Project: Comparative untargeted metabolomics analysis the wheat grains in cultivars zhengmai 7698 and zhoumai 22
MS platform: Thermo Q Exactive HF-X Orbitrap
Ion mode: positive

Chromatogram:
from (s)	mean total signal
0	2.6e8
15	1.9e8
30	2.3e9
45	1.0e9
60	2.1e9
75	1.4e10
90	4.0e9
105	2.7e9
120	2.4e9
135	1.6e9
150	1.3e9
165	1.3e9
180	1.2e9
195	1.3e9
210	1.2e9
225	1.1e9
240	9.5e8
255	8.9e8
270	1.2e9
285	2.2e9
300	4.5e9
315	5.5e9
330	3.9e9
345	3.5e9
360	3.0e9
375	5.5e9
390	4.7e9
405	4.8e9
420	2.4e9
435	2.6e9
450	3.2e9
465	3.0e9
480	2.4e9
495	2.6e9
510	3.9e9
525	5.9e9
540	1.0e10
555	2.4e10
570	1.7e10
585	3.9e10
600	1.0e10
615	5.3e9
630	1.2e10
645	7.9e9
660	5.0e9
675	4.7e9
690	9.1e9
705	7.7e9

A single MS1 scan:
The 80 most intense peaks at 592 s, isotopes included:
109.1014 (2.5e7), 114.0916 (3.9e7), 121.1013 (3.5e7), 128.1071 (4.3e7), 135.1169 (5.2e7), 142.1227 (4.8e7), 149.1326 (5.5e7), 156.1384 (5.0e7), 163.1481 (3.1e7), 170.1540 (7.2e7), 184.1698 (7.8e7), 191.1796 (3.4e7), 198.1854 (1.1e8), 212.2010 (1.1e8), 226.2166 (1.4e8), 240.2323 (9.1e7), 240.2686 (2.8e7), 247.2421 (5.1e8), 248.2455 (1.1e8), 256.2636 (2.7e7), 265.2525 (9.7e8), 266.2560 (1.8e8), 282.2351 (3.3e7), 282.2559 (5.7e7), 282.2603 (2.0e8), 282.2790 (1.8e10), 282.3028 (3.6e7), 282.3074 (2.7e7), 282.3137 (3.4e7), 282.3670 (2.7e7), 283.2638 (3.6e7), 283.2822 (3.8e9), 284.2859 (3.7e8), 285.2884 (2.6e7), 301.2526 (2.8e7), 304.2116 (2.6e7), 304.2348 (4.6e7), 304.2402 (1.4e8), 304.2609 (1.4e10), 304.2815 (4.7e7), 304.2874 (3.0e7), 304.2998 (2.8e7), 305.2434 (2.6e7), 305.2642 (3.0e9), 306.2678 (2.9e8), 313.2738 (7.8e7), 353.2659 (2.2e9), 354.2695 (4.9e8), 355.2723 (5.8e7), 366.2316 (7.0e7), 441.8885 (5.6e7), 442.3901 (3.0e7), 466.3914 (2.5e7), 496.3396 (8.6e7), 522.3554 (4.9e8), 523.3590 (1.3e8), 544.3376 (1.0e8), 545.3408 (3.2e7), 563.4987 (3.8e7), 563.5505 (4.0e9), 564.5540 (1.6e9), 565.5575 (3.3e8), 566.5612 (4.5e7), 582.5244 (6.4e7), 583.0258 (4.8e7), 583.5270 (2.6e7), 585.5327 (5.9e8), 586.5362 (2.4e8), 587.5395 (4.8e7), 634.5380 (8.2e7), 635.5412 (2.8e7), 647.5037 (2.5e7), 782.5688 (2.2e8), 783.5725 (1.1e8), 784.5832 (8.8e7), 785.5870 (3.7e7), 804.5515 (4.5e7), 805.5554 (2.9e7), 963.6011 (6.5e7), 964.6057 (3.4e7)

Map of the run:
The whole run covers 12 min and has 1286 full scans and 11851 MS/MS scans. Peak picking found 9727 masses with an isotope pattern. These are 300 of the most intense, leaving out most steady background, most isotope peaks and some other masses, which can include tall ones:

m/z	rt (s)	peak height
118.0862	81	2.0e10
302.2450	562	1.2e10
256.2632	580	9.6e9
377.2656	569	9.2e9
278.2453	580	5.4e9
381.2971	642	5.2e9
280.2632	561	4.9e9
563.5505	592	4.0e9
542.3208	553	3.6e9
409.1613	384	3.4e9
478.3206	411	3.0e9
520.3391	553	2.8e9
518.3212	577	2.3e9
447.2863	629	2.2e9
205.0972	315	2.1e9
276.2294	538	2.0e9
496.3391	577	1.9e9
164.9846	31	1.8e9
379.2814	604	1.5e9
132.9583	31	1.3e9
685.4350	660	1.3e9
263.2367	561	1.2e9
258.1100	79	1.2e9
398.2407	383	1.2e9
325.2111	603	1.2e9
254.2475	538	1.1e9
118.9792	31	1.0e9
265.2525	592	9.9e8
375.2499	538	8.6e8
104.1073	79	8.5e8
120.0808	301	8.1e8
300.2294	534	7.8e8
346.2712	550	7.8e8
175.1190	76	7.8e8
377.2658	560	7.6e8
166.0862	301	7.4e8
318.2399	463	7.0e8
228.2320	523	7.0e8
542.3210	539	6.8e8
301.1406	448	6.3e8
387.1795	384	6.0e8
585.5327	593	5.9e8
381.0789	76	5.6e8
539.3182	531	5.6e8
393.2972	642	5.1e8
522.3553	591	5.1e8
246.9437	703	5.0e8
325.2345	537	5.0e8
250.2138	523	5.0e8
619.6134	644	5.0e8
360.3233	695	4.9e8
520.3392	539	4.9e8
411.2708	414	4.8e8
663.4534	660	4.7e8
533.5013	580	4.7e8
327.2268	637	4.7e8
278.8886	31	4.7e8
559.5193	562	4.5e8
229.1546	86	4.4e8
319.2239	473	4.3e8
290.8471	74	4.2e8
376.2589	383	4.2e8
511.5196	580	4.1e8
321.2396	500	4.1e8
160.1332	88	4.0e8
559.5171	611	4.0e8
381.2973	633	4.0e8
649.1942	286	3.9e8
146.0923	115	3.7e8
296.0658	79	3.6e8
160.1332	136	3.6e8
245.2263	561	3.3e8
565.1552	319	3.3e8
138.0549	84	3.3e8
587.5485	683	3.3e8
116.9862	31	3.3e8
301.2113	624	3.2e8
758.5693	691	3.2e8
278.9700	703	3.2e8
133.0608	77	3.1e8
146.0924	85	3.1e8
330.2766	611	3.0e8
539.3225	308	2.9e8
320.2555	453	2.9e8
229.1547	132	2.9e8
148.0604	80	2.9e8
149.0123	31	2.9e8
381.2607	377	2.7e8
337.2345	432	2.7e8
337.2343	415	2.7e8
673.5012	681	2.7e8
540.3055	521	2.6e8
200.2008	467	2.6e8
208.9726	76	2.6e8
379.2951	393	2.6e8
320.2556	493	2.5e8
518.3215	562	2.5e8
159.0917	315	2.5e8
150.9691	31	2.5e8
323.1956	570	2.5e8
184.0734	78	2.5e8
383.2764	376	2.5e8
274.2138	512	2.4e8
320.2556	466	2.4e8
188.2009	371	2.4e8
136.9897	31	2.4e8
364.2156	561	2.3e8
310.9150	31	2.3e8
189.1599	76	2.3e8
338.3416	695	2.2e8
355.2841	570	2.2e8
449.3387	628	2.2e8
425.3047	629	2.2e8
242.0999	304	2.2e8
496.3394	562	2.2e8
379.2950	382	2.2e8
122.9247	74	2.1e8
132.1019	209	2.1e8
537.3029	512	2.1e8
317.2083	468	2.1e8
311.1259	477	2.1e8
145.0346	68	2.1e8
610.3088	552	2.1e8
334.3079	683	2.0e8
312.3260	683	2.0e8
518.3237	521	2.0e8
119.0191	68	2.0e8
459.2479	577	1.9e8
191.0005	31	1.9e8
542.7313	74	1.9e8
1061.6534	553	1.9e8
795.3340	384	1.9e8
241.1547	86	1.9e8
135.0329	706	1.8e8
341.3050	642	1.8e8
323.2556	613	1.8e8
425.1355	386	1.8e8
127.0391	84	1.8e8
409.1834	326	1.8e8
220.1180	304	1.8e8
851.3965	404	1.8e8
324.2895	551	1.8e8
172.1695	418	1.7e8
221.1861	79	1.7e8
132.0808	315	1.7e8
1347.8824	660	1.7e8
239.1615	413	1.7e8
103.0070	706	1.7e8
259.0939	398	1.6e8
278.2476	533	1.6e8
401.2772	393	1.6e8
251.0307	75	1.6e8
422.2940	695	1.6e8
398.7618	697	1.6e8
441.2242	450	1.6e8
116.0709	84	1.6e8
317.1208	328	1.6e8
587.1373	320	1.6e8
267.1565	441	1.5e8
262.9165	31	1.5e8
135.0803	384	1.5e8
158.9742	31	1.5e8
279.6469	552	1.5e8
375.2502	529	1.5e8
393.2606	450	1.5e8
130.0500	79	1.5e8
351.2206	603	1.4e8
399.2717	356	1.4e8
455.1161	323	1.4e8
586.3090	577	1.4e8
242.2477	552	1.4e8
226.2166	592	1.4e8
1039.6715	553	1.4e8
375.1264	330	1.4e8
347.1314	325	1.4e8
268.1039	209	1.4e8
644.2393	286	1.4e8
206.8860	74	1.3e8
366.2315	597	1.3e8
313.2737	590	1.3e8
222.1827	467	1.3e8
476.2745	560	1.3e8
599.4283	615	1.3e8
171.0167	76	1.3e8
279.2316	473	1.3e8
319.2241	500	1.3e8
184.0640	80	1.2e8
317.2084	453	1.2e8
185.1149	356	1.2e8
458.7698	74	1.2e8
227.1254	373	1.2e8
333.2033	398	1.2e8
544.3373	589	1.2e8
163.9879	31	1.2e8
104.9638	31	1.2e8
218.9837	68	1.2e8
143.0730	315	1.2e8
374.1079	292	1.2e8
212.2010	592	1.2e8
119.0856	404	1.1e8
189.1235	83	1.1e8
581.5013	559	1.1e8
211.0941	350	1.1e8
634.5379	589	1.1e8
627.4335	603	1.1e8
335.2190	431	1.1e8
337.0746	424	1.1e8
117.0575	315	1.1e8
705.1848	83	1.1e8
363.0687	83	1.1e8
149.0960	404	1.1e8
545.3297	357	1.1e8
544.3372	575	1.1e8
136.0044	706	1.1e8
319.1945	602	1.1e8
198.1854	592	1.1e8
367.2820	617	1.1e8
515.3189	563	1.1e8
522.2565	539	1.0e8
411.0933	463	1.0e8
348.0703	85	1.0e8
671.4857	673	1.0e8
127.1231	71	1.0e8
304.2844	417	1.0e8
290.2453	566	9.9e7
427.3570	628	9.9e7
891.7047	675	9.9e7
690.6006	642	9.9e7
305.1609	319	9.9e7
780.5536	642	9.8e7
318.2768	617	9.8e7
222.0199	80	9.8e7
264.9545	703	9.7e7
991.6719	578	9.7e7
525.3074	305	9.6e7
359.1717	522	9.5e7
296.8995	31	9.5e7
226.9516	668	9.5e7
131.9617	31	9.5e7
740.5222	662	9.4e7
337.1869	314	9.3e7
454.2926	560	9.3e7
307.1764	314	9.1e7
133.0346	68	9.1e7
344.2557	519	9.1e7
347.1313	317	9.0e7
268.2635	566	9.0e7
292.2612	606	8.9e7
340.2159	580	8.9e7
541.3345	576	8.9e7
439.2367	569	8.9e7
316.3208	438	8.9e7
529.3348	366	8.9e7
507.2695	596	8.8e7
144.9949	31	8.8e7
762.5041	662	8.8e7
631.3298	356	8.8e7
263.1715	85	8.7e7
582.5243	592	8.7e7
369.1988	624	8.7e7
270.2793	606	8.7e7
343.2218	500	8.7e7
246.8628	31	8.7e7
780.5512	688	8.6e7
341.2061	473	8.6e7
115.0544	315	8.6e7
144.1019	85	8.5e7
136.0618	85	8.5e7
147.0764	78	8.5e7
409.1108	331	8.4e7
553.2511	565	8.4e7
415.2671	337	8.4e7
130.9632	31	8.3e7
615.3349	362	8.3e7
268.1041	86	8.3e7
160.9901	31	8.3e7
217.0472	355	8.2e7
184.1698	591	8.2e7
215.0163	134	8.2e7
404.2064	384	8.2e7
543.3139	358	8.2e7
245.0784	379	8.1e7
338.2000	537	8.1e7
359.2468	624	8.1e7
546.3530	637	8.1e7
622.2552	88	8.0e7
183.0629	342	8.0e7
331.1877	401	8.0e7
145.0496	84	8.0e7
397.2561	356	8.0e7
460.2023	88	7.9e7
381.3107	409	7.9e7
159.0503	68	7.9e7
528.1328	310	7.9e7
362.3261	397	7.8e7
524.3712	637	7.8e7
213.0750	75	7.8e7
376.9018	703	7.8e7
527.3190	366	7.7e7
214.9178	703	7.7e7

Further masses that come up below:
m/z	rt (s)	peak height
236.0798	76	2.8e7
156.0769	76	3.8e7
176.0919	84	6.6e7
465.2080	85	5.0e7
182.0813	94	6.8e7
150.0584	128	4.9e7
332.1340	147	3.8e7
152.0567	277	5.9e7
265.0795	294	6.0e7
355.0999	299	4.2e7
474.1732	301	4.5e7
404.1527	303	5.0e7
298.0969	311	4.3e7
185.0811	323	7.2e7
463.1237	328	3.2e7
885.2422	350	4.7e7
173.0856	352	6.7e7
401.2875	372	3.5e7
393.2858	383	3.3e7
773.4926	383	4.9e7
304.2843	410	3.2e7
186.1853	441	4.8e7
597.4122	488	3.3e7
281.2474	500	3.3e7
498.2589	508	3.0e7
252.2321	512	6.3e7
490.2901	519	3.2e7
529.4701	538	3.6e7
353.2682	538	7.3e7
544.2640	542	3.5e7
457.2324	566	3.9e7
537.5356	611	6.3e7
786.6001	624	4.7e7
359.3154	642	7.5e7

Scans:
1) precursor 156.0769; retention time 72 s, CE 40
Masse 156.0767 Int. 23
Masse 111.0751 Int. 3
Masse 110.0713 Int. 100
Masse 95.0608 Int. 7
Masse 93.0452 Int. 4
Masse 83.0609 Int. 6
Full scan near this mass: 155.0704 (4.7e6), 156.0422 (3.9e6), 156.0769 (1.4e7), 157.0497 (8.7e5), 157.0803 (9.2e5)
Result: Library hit: histidine; C6H9N3O2; [M+H]+; OC(=O)C(N)Cc1cnc[nH]1.
Fragment ions: 83.0609 = C4H7N2+ (piece *Cc1cnc[nH]1); 93.0452 = C5H5N2+ (loss of CH5NO2); 95.0608 = C5H7N2+ (loss of CH3NO2); 110.0713 = C5H8N3+ histidine immonium; 156.0767 = C6H10N3O2+ precursor

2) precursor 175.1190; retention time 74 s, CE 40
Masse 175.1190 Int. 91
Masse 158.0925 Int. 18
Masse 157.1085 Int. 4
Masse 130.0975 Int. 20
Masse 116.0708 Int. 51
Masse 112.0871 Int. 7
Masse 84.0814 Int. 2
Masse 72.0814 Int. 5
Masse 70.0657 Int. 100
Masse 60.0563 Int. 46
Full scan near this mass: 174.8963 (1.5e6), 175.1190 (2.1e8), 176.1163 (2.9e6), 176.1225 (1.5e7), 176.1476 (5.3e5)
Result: Level 2: Arginine | C6H14N4O2 | [M+H]+ | N=C(N)NCCCC(N)C(=O)O Regioisomers cannot be ruled out by MS2.
Fragment ions: 70.0657 = C4H8N+; 72.0814 = C4H10N+; 112.0871 = C5H10N3+ (loss of CH5NO2); 116.0708 = C5H10NO2+ (piece *CCCC(N)C(=O)O); 130.0975 = C5H12N3O+ (loss of CH3NO); 157.1085 = C6H13N4O+ (loss of H2O); 158.0925 = C6H12N3O2+ (loss of NH3); 175.1190 = C6H15N4O2+ precursor

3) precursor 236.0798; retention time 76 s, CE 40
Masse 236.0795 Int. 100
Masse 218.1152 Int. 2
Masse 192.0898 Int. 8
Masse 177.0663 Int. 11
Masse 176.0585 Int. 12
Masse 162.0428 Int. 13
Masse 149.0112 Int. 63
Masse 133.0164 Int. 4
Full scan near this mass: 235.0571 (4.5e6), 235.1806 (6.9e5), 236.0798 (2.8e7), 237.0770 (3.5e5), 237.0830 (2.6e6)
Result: [M+K]+ of C9H15N3O2; best candidate, uncertain: Hercynine, C[N+](C)(C)C(Cc1cnc[nH]1)C(=O)[O-]. Estimated probability 0.62. Likely class: Carboxylic acids and derivatives. Another ion of the same compound would help confirm this.
Fragment ions: 133.0164 = C5H6KN2+; 149.0112 = C5H6KN2O+ (loss of C4H9NO); 162.0428 = C6H9KN3+ (loss of C3H6O2); 176.0585 = C7H11KN3+ (loss of C2H4O2); 192.0898 = C8H15KN3+ (loss of CO2); 236.0795 = C9H15KN3O2+ precursor

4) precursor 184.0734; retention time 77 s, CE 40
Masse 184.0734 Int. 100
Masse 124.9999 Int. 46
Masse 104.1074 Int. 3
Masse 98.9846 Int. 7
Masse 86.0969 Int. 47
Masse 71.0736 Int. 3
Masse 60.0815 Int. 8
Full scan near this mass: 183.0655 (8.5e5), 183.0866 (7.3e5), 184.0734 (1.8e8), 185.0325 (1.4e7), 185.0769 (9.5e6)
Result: [M]+, C5H15NO4P, C(COP(=O)(O)O)[N+](C)(C)C, Phosphocholine [level 2].
Fragment ions: 60.0815 = C3H10N+ protonated trimethylamine; 86.0969 = C5H12N+ (loss of H3PO4); 98.9846 = H4O4P+ (loss of C5H11N); 104.1074 = C5H14NO+ choline; 124.9999 = C2H6O4P+ (loss of C3H9N); 184.0734 = C5H15NO4P+ precursor

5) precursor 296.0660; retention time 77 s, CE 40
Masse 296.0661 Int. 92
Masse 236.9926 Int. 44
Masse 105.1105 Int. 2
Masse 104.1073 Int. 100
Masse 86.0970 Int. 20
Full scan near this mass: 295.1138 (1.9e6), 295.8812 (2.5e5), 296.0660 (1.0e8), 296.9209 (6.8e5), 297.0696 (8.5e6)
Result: C8H20NO6P, seen as [M+K]+; assigned to Glycero-3-phosphocholine, C[N+](C)(C)CCOP(=O)([O-])OCC(O)CO. Estimated probability 0.95. Likely class: Glycerophospholipids.
Structure candidates for C8H20NO6P [M+K]+, most likely first: Glycero-3-phosphocholine, C[N+](C)(C)CCOP(=O)([O-])OCC(O)CO: 0.95; not listed: 0.05
Fragment ions: 86.0970 = C5H12N+; 104.1073 = C5H14NO+ choline; 236.9926 = C5H11KO6P+ (piece *CCOP(=O)([O-])OCC(O)CO); 296.0661 = C8H20KNO6P+ precursor

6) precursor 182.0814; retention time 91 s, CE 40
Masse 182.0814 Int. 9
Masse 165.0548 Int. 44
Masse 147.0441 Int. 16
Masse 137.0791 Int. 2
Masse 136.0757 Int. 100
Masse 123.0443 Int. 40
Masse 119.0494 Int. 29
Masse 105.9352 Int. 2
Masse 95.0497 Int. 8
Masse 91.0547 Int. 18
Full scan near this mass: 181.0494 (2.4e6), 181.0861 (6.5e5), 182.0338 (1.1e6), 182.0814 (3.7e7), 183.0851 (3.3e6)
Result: Neutral formula C9H11NO3 ([M+H]+); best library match Tyrosine, SMILES NC(Cc1ccc(O)cc1)C(=O)O. Regioisomers cannot be ruled out by MS2.
Fragment ions: 91.0547 = C7H7+ (loss of C2H5NO3); 95.0497 = C6H7O+ (loss of C3H5NO2); 119.0494 = C8H7O+ (loss of CH5NO2); 123.0443 = C7H7O2+ (loss of C2H5NO); 136.0757 = C8H10NO+ (loss of CH2O2); 147.0441 = C9H7O2+ (loss of H2O + NH3); 165.0548 = C9H9O3+ (loss of NH3); 182.0814 = C9H12NO3+ precursor

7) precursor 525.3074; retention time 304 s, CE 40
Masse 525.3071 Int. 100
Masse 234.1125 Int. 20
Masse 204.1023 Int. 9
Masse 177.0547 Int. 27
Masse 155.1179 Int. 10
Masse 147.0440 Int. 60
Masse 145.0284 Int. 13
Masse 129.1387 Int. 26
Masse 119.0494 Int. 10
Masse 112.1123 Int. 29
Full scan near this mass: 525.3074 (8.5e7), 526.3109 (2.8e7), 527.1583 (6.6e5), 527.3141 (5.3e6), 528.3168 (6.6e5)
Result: [M+H]+ of C29H40N4O5; a weak lead is COc1cc(C=CC(=O)N(CCCNCCCCNCCCN)C(=O)C=Cc2ccc(O)cc2)ccc1O or something close to it. Estimated probability 0.52.
Structure candidates for C29H40N4O5 [M+H]+, most likely first: COc1cc(C=CC(=O)N(CCCNCCCCNCCCN)C(=O)C=Cc2ccc(O)cc2)ccc1O: 0.35; not listed: 0.65
Fragment ions: 112.1123 = C7H14N+; 119.0494 = C8H7O+; 129.1387 = C7H17N2+; 145.0284 = C9H5O2+; 147.0440 = C9H7O2+; 155.1179 = C8H15N2O+; 177.0547 = C10H9O3+; 204.1023 = C12H14NO2+; 234.1125 = C13H16NO3+; 525.3071 = C29H41N4O5+ precursor

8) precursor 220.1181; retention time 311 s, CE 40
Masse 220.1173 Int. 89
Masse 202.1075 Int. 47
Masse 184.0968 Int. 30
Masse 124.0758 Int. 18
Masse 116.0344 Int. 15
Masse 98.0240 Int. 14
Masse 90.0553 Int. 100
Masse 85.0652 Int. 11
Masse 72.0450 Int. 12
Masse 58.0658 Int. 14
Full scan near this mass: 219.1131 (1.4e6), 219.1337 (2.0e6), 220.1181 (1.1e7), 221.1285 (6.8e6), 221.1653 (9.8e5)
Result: [M+H]+, C9H17NO5, CC(C)(CO)C(O)C(=O)NCCC(=O)O, pantothenic acid [level 2].
Fragment ions: 72.0450 = C3H6NO+; 85.0652 = C5H9O+; 90.0553 = C3H8NO2+; 98.0240 = C4H4NO2+; 116.0344 = C4H6NO3+ (piece *C(=O)NCCC(=O)O); 124.0758 = C7H10NO+; 184.0968 = C9H14NO3+ (loss of 2 H2O); 202.1075 = C9H16NO4+ (loss of H2O); 220.1173 = C9H18NO5+ precursor

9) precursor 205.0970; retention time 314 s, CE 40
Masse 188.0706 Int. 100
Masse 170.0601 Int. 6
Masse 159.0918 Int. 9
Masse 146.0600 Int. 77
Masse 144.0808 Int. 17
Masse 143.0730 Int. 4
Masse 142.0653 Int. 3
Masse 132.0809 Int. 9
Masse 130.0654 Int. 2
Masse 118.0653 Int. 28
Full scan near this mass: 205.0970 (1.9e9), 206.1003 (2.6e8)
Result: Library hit: Tryptophan; C11H12N2O2; [M+H]+; NC(Cc1c[nH]c2ccccc12)C(=O)O. Alternative with the same formula: O=C(O)CNCc1c[nH]c2ccccc12.
Fragment ions: 118.0653 = C8H8N+ (loss of C3H5NO2); 130.0654 = C9H8N+ (loss of C2H5NO2); 132.0809 = C9H10N+ (loss of C2H3NO2); 142.0653 = C10H8N+ (loss of CH5NO2); 144.0808 = C10H10N+ (loss of CH3NO2); 146.0600 = C9H8NO+ (loss of C2H5NO); 159.0918 = C10H11N2+ (loss of CH2O2); 170.0601 = C11H8NO+ (loss of H2O + NH3); 188.0706 = C11H10NO2+ (loss of NH3)

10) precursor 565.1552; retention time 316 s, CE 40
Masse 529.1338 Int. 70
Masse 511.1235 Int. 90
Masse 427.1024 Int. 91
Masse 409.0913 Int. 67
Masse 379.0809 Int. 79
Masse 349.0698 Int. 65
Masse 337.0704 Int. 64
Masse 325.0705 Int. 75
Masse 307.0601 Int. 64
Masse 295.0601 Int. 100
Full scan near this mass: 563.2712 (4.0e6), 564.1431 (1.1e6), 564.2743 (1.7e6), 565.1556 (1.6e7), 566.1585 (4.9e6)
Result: Level 2: Isoschaftoside | C26H28O14 | [M+H]+ | O=c1cc(-c2ccc(O)cc2)oc2c(C3OC(CO)C(O)C(O)C3O)c(O)c(C3OCC(O)C(O)C3O)c(O)c12.
Fragment ions: 295.0601 = C17H11O5+; 307.0601 = C18H11O5+; 325.0705 = C18H13O6+; 337.0704 = C19H13O6+; 427.1024 = C22H19O9+; 511.1235 = C26H23O11+ (loss of 3 H2O); 529.1338 = C26H25O12+ (loss of 2 H2O)

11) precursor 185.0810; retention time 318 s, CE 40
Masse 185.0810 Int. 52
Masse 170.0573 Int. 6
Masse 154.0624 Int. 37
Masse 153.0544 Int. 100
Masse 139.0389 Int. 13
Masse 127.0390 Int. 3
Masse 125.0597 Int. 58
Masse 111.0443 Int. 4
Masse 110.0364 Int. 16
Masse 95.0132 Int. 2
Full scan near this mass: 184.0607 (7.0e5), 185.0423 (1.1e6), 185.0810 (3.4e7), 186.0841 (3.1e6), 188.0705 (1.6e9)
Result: [M+H]+ of 3,4,5-Trimethoxyphenol (C9H12O4); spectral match. COc1cc(O)cc(OC)c1OC.
Fragment ions: 110.0364 = C6H6O2+•; 111.0443 = C6H7O2+ (loss of C3H6O2); 125.0597 = C7H9O2+ (loss of C2H4O2); 127.0390 = C6H7O3+ (loss of C3H6O); 139.0389 = C7H7O3+ (loss of C2H6O); 153.0544 = C8H9O3+ (loss of CH4O); 154.0624 = C8H10O3+•; 185.0810 = C9H13O4+ precursor

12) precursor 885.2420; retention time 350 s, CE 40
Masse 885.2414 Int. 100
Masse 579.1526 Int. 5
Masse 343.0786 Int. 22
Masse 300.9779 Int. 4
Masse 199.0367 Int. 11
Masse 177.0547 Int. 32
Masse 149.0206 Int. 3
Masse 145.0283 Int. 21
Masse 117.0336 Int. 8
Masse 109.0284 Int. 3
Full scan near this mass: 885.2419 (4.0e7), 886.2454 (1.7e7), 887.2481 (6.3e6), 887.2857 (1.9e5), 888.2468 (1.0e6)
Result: [M+Na]+ of C40H46O21; a weak lead is COc1cc(C=CC(=O)OCC2OC(COC(C)=O)(OC3OC(COC(C)=O)C(OC(C)=O)C(O)C3OC(C)=O)C(OC(=O)C=Cc3ccc(O)c(OC)c3)C2O)ccc1O or something close to it. Estimated probability 0.53.
Fragment ions: 109.0284 = C6H5O2+; 117.0336 = C8H5O+; 145.0283 = C9H5O2+; 149.0206 = C6H6NaO3+; 177.0547 = C10H9O3+; 199.0367 = C10H8NaO3+; 343.0786 = C16H16NaO7+; 885.2414 = C40H46NaO21+ precursor

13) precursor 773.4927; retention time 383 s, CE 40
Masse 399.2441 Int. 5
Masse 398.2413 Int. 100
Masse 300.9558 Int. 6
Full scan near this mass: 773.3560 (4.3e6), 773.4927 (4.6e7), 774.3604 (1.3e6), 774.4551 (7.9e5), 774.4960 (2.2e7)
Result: [2M+Na]+ of C21H33N3O3; best candidate, uncertain: CC(C)(C)C(=O)Nc1cc(NC(=O)C(C)(C)C)cc(NC(=O)C(C)(C)C)c1. Another ion of the same compound would help confirm this. Estimated probability 0.60.

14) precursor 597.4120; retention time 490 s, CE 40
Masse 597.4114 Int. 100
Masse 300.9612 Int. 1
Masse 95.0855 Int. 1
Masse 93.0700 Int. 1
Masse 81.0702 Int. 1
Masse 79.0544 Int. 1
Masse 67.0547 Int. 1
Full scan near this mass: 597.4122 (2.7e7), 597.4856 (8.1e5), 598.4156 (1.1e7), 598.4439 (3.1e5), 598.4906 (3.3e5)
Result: [M+Na]+ of C35H58O6; a weak lead is Stigmasterol glucoside, CCC(C=CC(C)C1CCC2C3CC=C4CC(OC5OC(CO)C(O)C(O)C5O)CCC4(C)C3CCC12C)C(C)C or something close to it. This scan alone may not settle the call. Estimated probability 0.55.
Structure candidates for C35H58O6 [M+Na]+, most likely first: Stigmasterol glucoside, CCC(C=CC(C)C1CCC2C3CC=C4CC(OC5OC(CO)C(O)C(O)C5O)CCC4(C)C3CCC12C)C(C)C: 0.32; not listed: 0.68
Fragment ions: 67.0547 = C5H7+; 79.0544 = C6H7+; 81.0702 = C6H9+; 93.0700 = C7H9+; 95.0855 = C7H11+; 597.4114 = C35H58NaO6+ precursor

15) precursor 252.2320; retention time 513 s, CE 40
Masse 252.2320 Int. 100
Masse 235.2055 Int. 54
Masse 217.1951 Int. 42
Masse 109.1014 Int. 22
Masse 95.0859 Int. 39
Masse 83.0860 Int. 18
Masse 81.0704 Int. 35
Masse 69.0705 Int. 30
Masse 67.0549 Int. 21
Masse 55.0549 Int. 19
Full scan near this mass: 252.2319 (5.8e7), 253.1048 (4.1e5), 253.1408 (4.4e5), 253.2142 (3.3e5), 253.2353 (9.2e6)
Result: A weak lead: FA 16:2 amide, C16H29NO, [M+H]+. Estimated probability 0.54.
Fragment ions: 55.0549 = C4H7+; 67.0549 = C5H7+; 69.0705 = C5H9+; 81.0704 = C6H9+; 83.0860 = C6H11+; 95.0859 = C7H11+; 109.1014 = C8H13+; 217.1951 = C16H25+ (loss of H2O + NH3); 235.2055 = C16H27O+ (loss of NH3); 252.2320 = C16H30NO+ precursor

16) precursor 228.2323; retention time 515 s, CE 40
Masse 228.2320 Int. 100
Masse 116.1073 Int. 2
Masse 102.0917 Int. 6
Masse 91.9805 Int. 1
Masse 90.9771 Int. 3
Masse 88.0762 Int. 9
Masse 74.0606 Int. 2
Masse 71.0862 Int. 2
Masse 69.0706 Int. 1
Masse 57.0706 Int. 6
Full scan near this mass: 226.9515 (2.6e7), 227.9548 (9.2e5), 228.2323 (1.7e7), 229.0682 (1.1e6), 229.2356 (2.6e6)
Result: [M+H]+ of C14H29NO: Tetradecanamide, CCCCCCCCCCCCCC(N)=O, or an isomer much like it. Estimated probability 0.92.
Fragment ions: 57.0706 = C4H9+; 69.0706 = C5H9+; 71.0862 = C5H11+; 74.0606 = C3H8NO+; 88.0762 = C4H10NO+; 102.0917 = C5H12NO+; 116.1073 = C6H14NO+; 228.2320 = C14H30NO+ precursor

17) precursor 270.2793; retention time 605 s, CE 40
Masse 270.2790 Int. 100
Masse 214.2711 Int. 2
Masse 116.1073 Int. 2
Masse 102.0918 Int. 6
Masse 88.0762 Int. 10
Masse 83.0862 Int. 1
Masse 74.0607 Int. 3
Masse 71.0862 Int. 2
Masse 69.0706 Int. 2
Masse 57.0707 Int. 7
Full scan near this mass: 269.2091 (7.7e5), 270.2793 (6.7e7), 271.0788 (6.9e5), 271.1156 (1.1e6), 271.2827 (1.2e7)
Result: [M+H]+ of C17H35NO; a weak lead is Heptadecanamide, CCCCCCCCCCCCCCCCC(N)=O or something close to it. Estimated probability 0.58. Likely class: Fatty Acyls.
Fragment ions: 57.0707 = C4H9+; 69.0706 = C5H9+; 71.0862 = C5H11+; 74.0607 = C3H8NO+; 83.0862 = C6H11+; 88.0762 = C4H10NO+; 102.0918 = C5H12NO+; 116.1073 = C6H14NO+; 270.2790 = C17H36NO+ precursor

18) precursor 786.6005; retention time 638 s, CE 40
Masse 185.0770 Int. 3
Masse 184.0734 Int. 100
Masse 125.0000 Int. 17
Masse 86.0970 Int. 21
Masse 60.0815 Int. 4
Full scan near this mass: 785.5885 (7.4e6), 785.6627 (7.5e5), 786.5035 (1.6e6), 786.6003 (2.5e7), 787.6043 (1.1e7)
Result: PC 36:2, C44H84NO8P, [M+H]+; phosphatidylcholine by its class-specific fragments.
Fragment ions: 86.0970 = C5H12N+; 125.0000 = C2H6O4P+; 184.0734 = C5H15NO4P+

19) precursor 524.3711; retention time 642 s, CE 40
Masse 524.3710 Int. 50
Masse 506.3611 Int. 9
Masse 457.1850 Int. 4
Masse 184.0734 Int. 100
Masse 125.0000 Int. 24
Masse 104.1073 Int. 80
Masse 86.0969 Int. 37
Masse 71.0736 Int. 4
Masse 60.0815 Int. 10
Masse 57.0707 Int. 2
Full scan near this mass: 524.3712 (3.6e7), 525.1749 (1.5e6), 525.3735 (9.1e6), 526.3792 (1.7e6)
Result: Lipid: LPC 18:0 (C26H54NO7P, [M+H]+).
Fragment ions: 60.0815 = C3H10N+; 86.0969 = C5H12N+; 104.1073 = C5H14NO+; 125.0000 = C2H6O4P+; 184.0734 = C5H15NO4P+; 506.3611 = C26H53NO6P+ (loss of H2O); 524.3710 = C26H55NO7P+ precursor

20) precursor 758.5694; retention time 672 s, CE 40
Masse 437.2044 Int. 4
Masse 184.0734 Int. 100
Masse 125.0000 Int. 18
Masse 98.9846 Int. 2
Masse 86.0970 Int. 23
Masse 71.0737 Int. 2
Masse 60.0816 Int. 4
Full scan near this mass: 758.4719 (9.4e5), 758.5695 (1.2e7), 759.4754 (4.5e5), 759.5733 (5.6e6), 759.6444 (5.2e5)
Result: PC 34:2, C42H80NO8P, [M+H]+; phosphatidylcholine by its class-specific fragments.
Fragment ions: 86.0970 = C5H12N+; 125.0000 = C2H6O4P+; 184.0734 = C5H15NO4P+

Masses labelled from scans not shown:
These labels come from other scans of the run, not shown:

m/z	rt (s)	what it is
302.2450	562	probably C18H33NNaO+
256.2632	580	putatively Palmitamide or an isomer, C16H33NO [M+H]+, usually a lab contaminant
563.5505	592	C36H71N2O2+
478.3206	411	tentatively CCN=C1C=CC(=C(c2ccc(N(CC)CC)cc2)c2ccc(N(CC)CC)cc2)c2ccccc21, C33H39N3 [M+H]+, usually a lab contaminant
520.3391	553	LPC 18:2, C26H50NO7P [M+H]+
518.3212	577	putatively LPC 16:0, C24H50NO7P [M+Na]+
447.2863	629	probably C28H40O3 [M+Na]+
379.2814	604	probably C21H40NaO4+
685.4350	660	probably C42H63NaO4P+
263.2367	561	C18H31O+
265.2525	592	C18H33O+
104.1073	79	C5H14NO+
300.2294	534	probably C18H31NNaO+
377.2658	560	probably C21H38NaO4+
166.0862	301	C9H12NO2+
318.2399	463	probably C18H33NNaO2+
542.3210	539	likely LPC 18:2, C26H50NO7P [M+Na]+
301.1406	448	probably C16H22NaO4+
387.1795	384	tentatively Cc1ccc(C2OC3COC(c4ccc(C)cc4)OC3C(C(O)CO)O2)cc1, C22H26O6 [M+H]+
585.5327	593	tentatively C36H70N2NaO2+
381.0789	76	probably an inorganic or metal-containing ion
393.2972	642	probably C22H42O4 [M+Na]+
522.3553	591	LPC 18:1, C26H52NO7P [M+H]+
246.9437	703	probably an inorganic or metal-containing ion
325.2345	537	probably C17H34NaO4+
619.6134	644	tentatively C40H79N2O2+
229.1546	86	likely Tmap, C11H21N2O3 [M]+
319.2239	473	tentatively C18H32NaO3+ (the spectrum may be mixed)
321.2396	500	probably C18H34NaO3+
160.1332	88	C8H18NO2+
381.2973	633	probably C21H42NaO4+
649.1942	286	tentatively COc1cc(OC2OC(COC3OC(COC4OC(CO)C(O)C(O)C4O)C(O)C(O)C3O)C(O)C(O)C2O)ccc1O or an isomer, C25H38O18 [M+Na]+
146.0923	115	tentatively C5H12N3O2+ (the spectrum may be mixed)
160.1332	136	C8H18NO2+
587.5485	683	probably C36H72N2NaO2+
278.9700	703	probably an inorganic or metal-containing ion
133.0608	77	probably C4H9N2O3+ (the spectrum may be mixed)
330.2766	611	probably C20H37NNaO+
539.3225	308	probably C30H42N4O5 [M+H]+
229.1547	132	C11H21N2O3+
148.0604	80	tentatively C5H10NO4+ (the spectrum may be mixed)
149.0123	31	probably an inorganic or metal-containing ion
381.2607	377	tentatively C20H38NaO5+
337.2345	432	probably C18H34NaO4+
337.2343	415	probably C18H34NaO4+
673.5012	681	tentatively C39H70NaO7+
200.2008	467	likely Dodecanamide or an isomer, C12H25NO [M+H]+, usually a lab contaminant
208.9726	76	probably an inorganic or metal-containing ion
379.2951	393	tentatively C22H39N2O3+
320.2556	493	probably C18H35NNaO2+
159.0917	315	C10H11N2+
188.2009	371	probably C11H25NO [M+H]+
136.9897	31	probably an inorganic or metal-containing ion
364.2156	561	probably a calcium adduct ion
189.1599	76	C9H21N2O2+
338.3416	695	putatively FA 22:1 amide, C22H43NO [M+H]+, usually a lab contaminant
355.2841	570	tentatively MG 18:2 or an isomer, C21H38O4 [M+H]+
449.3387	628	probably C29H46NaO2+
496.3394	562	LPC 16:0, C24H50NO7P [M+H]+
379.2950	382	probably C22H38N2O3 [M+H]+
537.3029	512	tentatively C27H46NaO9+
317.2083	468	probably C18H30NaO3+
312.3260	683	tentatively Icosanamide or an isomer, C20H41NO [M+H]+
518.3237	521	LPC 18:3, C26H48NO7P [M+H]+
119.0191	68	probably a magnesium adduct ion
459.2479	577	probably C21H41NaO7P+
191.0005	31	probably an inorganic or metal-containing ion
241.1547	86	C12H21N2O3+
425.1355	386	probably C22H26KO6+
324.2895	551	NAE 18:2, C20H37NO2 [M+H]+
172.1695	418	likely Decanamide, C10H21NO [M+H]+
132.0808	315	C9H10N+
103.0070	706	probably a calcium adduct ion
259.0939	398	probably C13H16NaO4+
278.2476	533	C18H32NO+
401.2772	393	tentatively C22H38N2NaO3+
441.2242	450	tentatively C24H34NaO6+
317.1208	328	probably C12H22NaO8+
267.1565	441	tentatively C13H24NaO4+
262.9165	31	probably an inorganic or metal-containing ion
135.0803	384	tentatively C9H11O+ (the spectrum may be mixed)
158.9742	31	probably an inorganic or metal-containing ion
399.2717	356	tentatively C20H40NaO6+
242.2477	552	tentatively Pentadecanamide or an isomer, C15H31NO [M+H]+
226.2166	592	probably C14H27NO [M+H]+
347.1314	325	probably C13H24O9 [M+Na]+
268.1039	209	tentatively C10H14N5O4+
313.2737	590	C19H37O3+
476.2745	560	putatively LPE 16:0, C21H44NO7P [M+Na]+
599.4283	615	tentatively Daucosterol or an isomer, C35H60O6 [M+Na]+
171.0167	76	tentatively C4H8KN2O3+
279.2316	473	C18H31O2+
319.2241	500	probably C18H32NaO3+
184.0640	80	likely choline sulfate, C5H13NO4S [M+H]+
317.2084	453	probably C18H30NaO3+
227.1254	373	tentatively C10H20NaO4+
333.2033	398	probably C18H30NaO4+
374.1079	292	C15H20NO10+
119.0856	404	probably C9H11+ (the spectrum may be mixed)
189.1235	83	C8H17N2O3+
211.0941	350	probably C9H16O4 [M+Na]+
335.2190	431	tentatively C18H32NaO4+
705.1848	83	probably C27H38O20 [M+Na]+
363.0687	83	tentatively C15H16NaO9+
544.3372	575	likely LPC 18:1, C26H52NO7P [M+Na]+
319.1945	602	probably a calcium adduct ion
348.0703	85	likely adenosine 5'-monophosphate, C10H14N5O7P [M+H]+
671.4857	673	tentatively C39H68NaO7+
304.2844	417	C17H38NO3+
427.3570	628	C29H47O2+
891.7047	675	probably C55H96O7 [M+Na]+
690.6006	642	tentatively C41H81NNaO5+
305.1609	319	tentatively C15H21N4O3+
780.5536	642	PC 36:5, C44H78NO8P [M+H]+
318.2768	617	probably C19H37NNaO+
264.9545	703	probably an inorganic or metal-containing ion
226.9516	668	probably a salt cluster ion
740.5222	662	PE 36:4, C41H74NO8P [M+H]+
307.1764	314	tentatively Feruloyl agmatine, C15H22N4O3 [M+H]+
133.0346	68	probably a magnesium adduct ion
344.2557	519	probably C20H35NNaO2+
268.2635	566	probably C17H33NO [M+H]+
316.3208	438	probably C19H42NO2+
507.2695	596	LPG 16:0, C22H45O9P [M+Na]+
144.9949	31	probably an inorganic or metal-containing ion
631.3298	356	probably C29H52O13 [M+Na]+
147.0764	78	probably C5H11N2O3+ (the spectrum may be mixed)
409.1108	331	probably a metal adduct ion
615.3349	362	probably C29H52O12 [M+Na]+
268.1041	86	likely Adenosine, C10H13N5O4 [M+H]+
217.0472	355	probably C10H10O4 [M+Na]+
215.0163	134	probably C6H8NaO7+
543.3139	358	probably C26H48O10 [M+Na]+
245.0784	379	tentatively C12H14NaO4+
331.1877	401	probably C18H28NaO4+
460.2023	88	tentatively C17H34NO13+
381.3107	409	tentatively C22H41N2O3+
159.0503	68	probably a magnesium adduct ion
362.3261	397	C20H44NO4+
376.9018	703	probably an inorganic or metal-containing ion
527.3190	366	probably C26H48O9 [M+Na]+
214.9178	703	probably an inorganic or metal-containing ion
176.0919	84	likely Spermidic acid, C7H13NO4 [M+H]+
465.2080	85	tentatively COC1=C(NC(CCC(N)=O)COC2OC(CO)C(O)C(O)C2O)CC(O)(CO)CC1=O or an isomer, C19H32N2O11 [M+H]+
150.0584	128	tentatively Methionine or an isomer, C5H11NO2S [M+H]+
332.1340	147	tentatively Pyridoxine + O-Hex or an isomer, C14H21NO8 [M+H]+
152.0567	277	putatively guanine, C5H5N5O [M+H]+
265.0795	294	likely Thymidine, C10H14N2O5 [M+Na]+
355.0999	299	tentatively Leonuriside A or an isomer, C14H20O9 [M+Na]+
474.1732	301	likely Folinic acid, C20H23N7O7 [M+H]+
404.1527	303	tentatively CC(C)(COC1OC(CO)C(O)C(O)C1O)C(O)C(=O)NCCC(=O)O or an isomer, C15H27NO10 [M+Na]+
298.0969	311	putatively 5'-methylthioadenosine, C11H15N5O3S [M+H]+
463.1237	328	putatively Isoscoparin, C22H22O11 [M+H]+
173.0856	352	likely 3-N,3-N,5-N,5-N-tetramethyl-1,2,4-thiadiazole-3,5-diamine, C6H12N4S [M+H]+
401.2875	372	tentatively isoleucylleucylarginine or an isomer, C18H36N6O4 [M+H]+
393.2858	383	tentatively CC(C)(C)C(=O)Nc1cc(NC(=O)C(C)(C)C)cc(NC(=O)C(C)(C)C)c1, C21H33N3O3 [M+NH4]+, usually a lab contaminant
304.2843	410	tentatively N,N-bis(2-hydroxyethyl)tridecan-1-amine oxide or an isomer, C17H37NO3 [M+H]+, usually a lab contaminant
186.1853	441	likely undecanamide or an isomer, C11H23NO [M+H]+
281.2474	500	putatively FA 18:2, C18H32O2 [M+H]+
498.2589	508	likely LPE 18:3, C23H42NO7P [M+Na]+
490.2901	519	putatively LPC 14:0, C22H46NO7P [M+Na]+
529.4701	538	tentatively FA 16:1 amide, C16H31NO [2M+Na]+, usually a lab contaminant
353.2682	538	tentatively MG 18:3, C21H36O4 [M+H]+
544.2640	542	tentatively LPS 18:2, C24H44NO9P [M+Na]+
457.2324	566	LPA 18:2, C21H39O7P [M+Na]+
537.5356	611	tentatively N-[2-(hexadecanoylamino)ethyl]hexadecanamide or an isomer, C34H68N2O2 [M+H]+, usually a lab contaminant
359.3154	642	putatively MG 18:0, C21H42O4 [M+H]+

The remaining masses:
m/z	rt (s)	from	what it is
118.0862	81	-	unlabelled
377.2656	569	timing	probably [M+Na]+ of the molecule that gives 355.2841 (tentatively MG 18:2 or an isomer)
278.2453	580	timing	probably [M+Na]+ of the molecule that gives 256.2632 (putatively Palmitamide or an isomer), usually a lab contaminant
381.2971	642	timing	probably [M+Na]+ of the molecule that gives 359.3154 (putatively MG 18:0)
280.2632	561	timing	probably [M+H]+ of the molecule that gives 302.2450 (C18H33NO)
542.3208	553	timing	probably [M+Na]+ of the molecule that gives 520.3391 (LPC 18:2)
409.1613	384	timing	probably [M+Na]+ of the molecule that gives 387.1795 (C22H26O6)
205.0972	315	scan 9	putatively Tryptophan or an isomer, C11H12N2O2 [M+H]+
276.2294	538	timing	probably [M+Na]+ of the molecule that gives 529.4701 (tentatively FA 16:1 amide), usually a lab contaminant
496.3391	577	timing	probably [M+H]+ of the molecule that gives 518.3212 (putatively LPC 16:0)
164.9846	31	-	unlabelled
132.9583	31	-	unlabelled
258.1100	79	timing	probably [M+H]+ of the molecule that gives 296.0658 (Glycero-3-phosphocholine)
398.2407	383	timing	probably [M+Na]+ of the molecule that gives 393.2858 (C21H33N3O3), usually a lab contaminant
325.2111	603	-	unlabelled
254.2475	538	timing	probably [M+H]+ of the molecule that gives 529.4701 (tentatively FA 16:1 amide), usually a lab contaminant
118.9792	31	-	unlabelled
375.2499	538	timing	probably [M+Na]+ of the molecule that gives 353.2682 (tentatively MG 18:3)
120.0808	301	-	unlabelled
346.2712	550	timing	probably [M+Na]+ of the molecule that gives 324.2895 (NAE 18:2)
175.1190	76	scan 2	putatively Arginine, C6H14N4O2 [M+H]+
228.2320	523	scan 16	Tetradecanamide or an isomer, C14H29NO [M+H]+, usually a lab contaminant
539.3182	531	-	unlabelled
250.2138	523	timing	probably [M+Na]+ of the molecule that gives 228.2320 (Tetradecanamide or an isomer), usually a lab contaminant
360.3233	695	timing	probably [M+Na]+ of the molecule that gives 338.3416 (putatively FA 22:1 amide), usually a lab contaminant
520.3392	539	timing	probably [M+H]+ of the molecule that gives 542.3210 (likely LPC 18:2)
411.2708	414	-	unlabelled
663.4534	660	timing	probably [M+H]+ of the molecule that gives 685.4350 (C42H63O4P)
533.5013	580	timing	probably [2M+Na]+ of the molecule that gives 256.2632 (putatively Palmitamide or an isomer), usually a lab contaminant
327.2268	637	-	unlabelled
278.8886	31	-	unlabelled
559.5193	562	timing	probably [2M+H]+ of the molecule that gives 302.2450 (C18H33NO)
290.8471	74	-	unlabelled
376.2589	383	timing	probably [M+H]+ of the molecule that gives 393.2858 (C21H33N3O3), usually a lab contaminant
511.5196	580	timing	probably [2M+H]+ of the molecule that gives 256.2632 (putatively Palmitamide or an isomer), usually a lab contaminant
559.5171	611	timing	probably [M+Na]+ of the molecule that gives 537.5356 (tentatively N-[2-(hexadecanoylamino)ethyl]hexadecanamide or an isomer), usually a lab contaminant
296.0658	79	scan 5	Glycero-3-phosphocholine, C8H20NO6P [M+K]+
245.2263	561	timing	probably [M+H-H2O]+ of the molecule that gives 263.2367 (C18H30O)
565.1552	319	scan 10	putatively Isoschaftoside, C26H28O14 [M+H]+
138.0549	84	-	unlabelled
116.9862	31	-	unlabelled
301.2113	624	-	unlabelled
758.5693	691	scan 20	PC 34:2, C42H80NO8P [M+H]+
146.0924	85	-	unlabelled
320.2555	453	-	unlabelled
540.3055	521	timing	probably [M+Na]+ of the molecule that gives 518.3237 (LPC 18:3)
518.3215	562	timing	probably [M+Na]+ of the molecule that gives 496.3394 (LPC 16:0)
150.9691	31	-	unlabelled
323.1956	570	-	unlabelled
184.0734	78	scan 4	putatively Phosphocholine, C5H15NO4P [M]+
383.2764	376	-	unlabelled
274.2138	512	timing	probably [M+Na]+ of the molecule that gives 252.2321 (tentatively FA 16:2 amide)
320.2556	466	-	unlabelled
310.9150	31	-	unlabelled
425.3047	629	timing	probably [M+H]+ of the molecule that gives 447.2863 (C28H40O3)
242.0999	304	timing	probably [M+Na]+ of the molecule that gives 220.1180 (putatively pantothenic acid)
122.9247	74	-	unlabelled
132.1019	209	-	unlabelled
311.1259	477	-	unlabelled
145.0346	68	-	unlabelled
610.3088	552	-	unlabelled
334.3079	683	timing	probably [M+Na]+ of the molecule that gives 312.3260 (tentatively Icosanamide or an isomer)
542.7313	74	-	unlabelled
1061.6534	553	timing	probably [2M+Na]+ of the molecule that gives 520.3391 (LPC 18:2)
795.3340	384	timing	probably [2M+Na]+ of the molecule that gives 387.1795 (C22H26O6)
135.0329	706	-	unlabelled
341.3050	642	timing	probably [M+H-H2O]+ of the molecule that gives 359.3154 (putatively MG 18:0)
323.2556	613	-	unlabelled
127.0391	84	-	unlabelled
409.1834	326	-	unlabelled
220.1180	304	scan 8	putatively pantothenic acid, C9H17NO5 [M+H]+
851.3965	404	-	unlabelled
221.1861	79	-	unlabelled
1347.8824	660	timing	probably [2M+Na]+ of the molecule that gives 685.4350 (C42H63O4P)
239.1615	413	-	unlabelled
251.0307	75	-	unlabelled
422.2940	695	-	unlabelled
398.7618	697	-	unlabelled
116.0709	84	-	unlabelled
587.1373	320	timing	probably [M+Na]+ of the molecule that gives 565.1552 (putatively Isoschaftoside)
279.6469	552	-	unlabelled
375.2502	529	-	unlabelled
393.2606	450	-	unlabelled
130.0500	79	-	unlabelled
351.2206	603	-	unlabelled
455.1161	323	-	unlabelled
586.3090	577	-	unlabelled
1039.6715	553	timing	probably [2M+H]+ of the molecule that gives 520.3391 (LPC 18:2)
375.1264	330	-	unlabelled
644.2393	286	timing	probably [M+NH4]+ of the molecule that gives 649.1942 (C25H38O18)
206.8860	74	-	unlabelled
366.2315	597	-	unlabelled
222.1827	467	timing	probably [M+Na]+ of the molecule that gives 200.2008 (likely Dodecanamide or an isomer), usually a lab contaminant
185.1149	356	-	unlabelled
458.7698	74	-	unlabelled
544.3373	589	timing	probably [M+Na]+ of the molecule that gives 522.3553 (LPC 18:1)
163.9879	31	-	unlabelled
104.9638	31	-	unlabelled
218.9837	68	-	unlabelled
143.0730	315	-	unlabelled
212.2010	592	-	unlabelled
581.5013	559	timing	probably [2M+Na]+ of the molecule that gives 302.2450 (C18H33NO)
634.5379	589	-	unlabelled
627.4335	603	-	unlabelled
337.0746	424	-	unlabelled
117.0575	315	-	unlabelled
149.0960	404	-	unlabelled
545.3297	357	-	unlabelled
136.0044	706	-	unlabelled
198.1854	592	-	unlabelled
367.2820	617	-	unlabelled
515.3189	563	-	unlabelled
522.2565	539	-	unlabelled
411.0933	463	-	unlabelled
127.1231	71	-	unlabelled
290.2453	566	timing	probably [M+Na]+ of the molecule that gives 268.2635 (C17H33NO)
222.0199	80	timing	probably [M+K]+ of the molecule that gives 184.0640 (likely choline sulfate)
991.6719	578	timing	probably [2M+H]+ of the molecule that gives 518.3212 (putatively LPC 16:0)
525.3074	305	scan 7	tentatively COc1cc(C=CC(=O)N(CCCNCCCCNCCCN)C(=O)C=Cc2ccc(O)cc2)ccc1O or an isomer, C29H40N4O5 [M+H]+
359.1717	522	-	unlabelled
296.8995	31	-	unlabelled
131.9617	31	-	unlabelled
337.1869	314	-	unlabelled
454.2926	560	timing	probably [M+H]+ of the molecule that gives 476.2745 (putatively LPE 16:0)
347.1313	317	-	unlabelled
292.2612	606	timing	probably [M+Na]+ of the molecule that gives 270.2793 (tentatively Heptadecanamide or an isomer), usually a lab contaminant
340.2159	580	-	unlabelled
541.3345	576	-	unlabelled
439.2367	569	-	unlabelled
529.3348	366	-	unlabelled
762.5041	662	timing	probably [M+Na]+ of the molecule that gives 740.5222 (PE 36:4)
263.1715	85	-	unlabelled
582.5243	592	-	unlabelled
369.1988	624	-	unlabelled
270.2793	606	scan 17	tentatively Heptadecanamide or an isomer, C17H35NO [M+H]+, usually a lab contaminant
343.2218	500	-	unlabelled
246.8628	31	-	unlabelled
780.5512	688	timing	probably [M+Na]+ of the molecule that gives 758.5693 (PC 34:2)
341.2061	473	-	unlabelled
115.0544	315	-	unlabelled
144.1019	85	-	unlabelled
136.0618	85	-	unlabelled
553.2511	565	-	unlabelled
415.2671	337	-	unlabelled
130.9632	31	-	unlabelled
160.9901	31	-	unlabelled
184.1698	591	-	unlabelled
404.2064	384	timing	probably [M+NH4]+ of the molecule that gives 387.1795 (C22H26O6)
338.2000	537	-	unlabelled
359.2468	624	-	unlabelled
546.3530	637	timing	probably [M+Na]+ of the molecule that gives 524.3712 (LPC 18:0)
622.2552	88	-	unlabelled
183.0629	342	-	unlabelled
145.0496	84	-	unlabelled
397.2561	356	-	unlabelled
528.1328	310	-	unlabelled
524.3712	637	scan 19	LPC 18:0, C26H54NO7P [M+H]+
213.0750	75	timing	probably [M+K]+ of the molecule that gives 175.1190 (putatively Arginine)
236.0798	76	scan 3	tentatively Hercynine, C9H15N3O2 [M+K]+
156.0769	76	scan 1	putatively histidine, C6H9N3O2 [M+H]+
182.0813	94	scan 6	putatively Tyrosine, C9H11NO3 [M+H]+
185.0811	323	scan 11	putatively 3,4,5-Trimethoxyphenol, C9H12O4 [M+H]+
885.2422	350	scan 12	tentatively COc1cc(C=CC(=O)OCC2OC(COC(C)=O)(OC3OC(COC(C)=O)C(OC(C)=O)C(O)C3OC(C)=O)C(OC(=O)C=Cc3ccc(O)c(OC)c3)C2O)ccc1O or an isomer, C40H46O21 [M+Na]+
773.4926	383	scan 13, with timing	probably [2M+Na]+ of the molecule that gives 393.2858 (C21H33N3O3), usually a lab contaminant
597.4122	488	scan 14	tentatively Stigmasterol glucoside or an isomer, C35H58O6 [M+Na]+
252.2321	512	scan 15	tentatively FA 16:2 amide, C16H29NO [M+H]+
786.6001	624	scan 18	PC 36:2, C44H84NO8P [M+H]+

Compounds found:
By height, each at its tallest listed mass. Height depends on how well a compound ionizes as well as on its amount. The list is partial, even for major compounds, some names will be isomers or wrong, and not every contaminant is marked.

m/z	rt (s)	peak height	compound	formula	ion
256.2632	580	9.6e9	putatively Palmitamide or an isomer, usually a lab contaminant	C16H33NO	[M+H]+
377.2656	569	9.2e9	tentatively MG 18:2 or an isomer	C21H38O4	probably [M+Na]+
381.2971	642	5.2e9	putatively MG 18:0	C21H42O4	probably [M+Na]+
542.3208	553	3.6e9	LPC 18:2	C26H50NO7P	probably [M+Na]+
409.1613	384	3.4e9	tentatively Cc1ccc(C2OC3COC(c4ccc(C)cc4)OC3C(C(O)CO)O2)cc1	C22H26O6	probably [M+Na]+
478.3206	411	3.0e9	tentatively CCN=C1C=CC(=C(c2ccc(N(CC)CC)cc2)c2ccc(N(CC)CC)cc2)c2ccccc21, usually a lab contaminant	C33H39N3	[M+H]+
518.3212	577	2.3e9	putatively LPC 16:0	C24H50NO7P	[M+Na]+
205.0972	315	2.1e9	putatively Tryptophan or an isomer	C11H12N2O2	[M+H]+
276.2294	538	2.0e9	tentatively FA 16:1 amide, usually a lab contaminant	C16H31NO	probably [M+Na]+
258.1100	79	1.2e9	Glycero-3-phosphocholine	C8H20NO6P	probably [M+H]+
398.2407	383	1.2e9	tentatively CC(C)(C)C(=O)Nc1cc(NC(=O)C(C)(C)C)cc(NC(=O)C(C)(C)C)c1, usually a lab contaminant	C21H33N3O3	probably [M+Na]+
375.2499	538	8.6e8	tentatively MG 18:3	C21H36O4	probably [M+Na]+
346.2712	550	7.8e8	NAE 18:2	C20H37NO2	probably [M+Na]+
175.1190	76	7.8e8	putatively Arginine	C6H14N4O2	[M+H]+
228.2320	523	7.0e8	Tetradecanamide or an isomer, usually a lab contaminant	C14H29NO	[M+H]+
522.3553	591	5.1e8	LPC 18:1	C26H52NO7P	[M+H]+
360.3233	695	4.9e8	putatively FA 22:1 amide, usually a lab contaminant	C22H43NO	probably [M+Na]+
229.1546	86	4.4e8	likely Tmap	C11H21N2O3	[M]+
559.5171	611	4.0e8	tentatively N-[2-(hexadecanoylamino)ethyl]hexadecanamide or an isomer, usually a lab contaminant	C34H68N2O2	probably [M+Na]+
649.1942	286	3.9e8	tentatively COc1cc(OC2OC(COC3OC(COC4OC(CO)C(O)C(O)C4O)C(O)C(O)C3O)C(O)C(O)C2O)ccc1O or an isomer	C25H38O18	[M+Na]+
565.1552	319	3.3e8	putatively Isoschaftoside	C26H28O14	[M+H]+
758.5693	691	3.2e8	PC 34:2	C42H80NO8P	[M+H]+
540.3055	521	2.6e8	LPC 18:3	C26H48NO7P	probably [M+Na]+
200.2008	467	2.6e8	likely Dodecanamide or an isomer, usually a lab contaminant	C12H25NO	[M+H]+
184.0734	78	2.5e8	putatively Phosphocholine	C5H15NO4P	[M]+
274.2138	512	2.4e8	tentatively FA 16:2 amide	C16H29NO	probably [M+Na]+
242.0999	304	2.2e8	putatively pantothenic acid	C9H17NO5	probably [M+Na]+
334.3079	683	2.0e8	tentatively Icosanamide or an isomer	C20H41NO	probably [M+Na]+
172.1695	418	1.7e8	likely Decanamide	C10H21NO	[M+H]+
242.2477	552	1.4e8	tentatively Pentadecanamide or an isomer	C15H31NO	[M+H]+
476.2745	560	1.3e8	putatively LPE 16:0	C21H44NO7P	[M+Na]+
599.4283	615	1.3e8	tentatively Daucosterol or an isomer	C35H60O6	[M+Na]+
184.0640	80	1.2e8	likely choline sulfate	C5H13NO4S	[M+H]+
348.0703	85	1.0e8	likely adenosine 5'-monophosphate	C10H14N5O7P	[M+H]+
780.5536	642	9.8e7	PC 36:5	C44H78NO8P	[M+H]+
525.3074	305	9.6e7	tentatively COc1cc(C=CC(=O)N(CCCNCCCCNCCCN)C(=O)C=Cc2ccc(O)cc2)ccc1O or an isomer	C29H40N4O5	[M+H]+
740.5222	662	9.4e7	PE 36:4	C41H74NO8P	[M+H]+
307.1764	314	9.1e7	tentatively Feruloyl agmatine	C15H22N4O3	[M+H]+
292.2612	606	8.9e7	tentatively Heptadecanamide or an isomer, usually a lab contaminant	C17H35NO	probably [M+Na]+
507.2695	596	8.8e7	LPG 16:0	C22H45O9P	[M+Na]+
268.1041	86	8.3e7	likely Adenosine	C10H13N5O4	[M+H]+
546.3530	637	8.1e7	LPC 18:0	C26H54NO7P	probably [M+Na]+
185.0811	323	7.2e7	putatively 3,4,5-Trimethoxyphenol	C9H12O4	[M+H]+
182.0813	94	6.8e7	putatively Tyrosine	C9H11NO3	[M+H]+
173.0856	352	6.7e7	likely 3-N,3-N,5-N,5-N-tetramethyl-1,2,4-thiadiazole-3,5-diamine	C6H12N4S	[M+H]+
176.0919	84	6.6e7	likely Spermidic acid	C7H13NO4	[M+H]+
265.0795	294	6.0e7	likely Thymidine	C10H14N2O5	[M+Na]+
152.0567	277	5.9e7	putatively guanine	C5H5N5O	[M+H]+
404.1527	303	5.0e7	tentatively CC(C)(COC1OC(CO)C(O)C(O)C1O)C(O)C(=O)NCCC(=O)O or an isomer	C15H27NO10	[M+Na]+
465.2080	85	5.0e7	tentatively COC1=C(NC(CCC(N)=O)COC2OC(CO)C(O)C(O)C2O)CC(O)(CO)CC1=O or an isomer	C19H32N2O11	[M+H]+
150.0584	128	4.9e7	tentatively Methionine or an isomer	C5H11NO2S	[M+H]+
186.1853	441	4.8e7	likely undecanamide or an isomer	C11H23NO	[M+H]+
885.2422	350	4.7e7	tentatively COc1cc(C=CC(=O)OCC2OC(COC(C)=O)(OC3OC(COC(C)=O)C(OC(C)=O)C(O)C3OC(C)=O)C(OC(=O)C=Cc3ccc(O)c(OC)c3)C2O)ccc1O or an isomer	C40H46O21	[M+Na]+
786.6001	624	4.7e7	PC 36:2	C44H84NO8P	[M+H]+
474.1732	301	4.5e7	likely Folinic acid	C20H23N7O7	[M+H]+
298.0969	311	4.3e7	putatively 5'-methylthioadenosine	C11H15N5O3S	[M+H]+
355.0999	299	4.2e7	tentatively Leonuriside A or an isomer	C14H20O9	[M+Na]+
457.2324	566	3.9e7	LPA 18:2	C21H39O7P	[M+Na]+
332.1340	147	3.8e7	tentatively Pyridoxine + O-Hex or an isomer	C14H21NO8	[M+H]+
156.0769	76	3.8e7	putatively histidine	C6H9N3O2	[M+H]+
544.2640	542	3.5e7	tentatively LPS 18:2	C24H44NO9P	[M+Na]+
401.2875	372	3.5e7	tentatively isoleucylleucylarginine or an isomer	C18H36N6O4	[M+H]+
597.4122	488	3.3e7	tentatively Stigmasterol glucoside or an isomer	C35H58O6	[M+Na]+
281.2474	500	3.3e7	putatively FA 18:2	C18H32O2	[M+H]+
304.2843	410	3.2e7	tentatively N,N-bis(2-hydroxyethyl)tridecan-1-amine oxide or an isomer, usually a lab contaminant	C17H37NO3	[M+H]+
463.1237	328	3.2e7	putatively Isoscoparin	C22H22O11	[M+H]+
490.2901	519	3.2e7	putatively LPC 14:0	C22H46NO7P	[M+Na]+
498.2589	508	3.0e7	likely LPE 18:3	C23H42NO7P	[M+Na]+
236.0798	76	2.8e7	tentatively Hercynine	C9H15N3O2	[M+K]+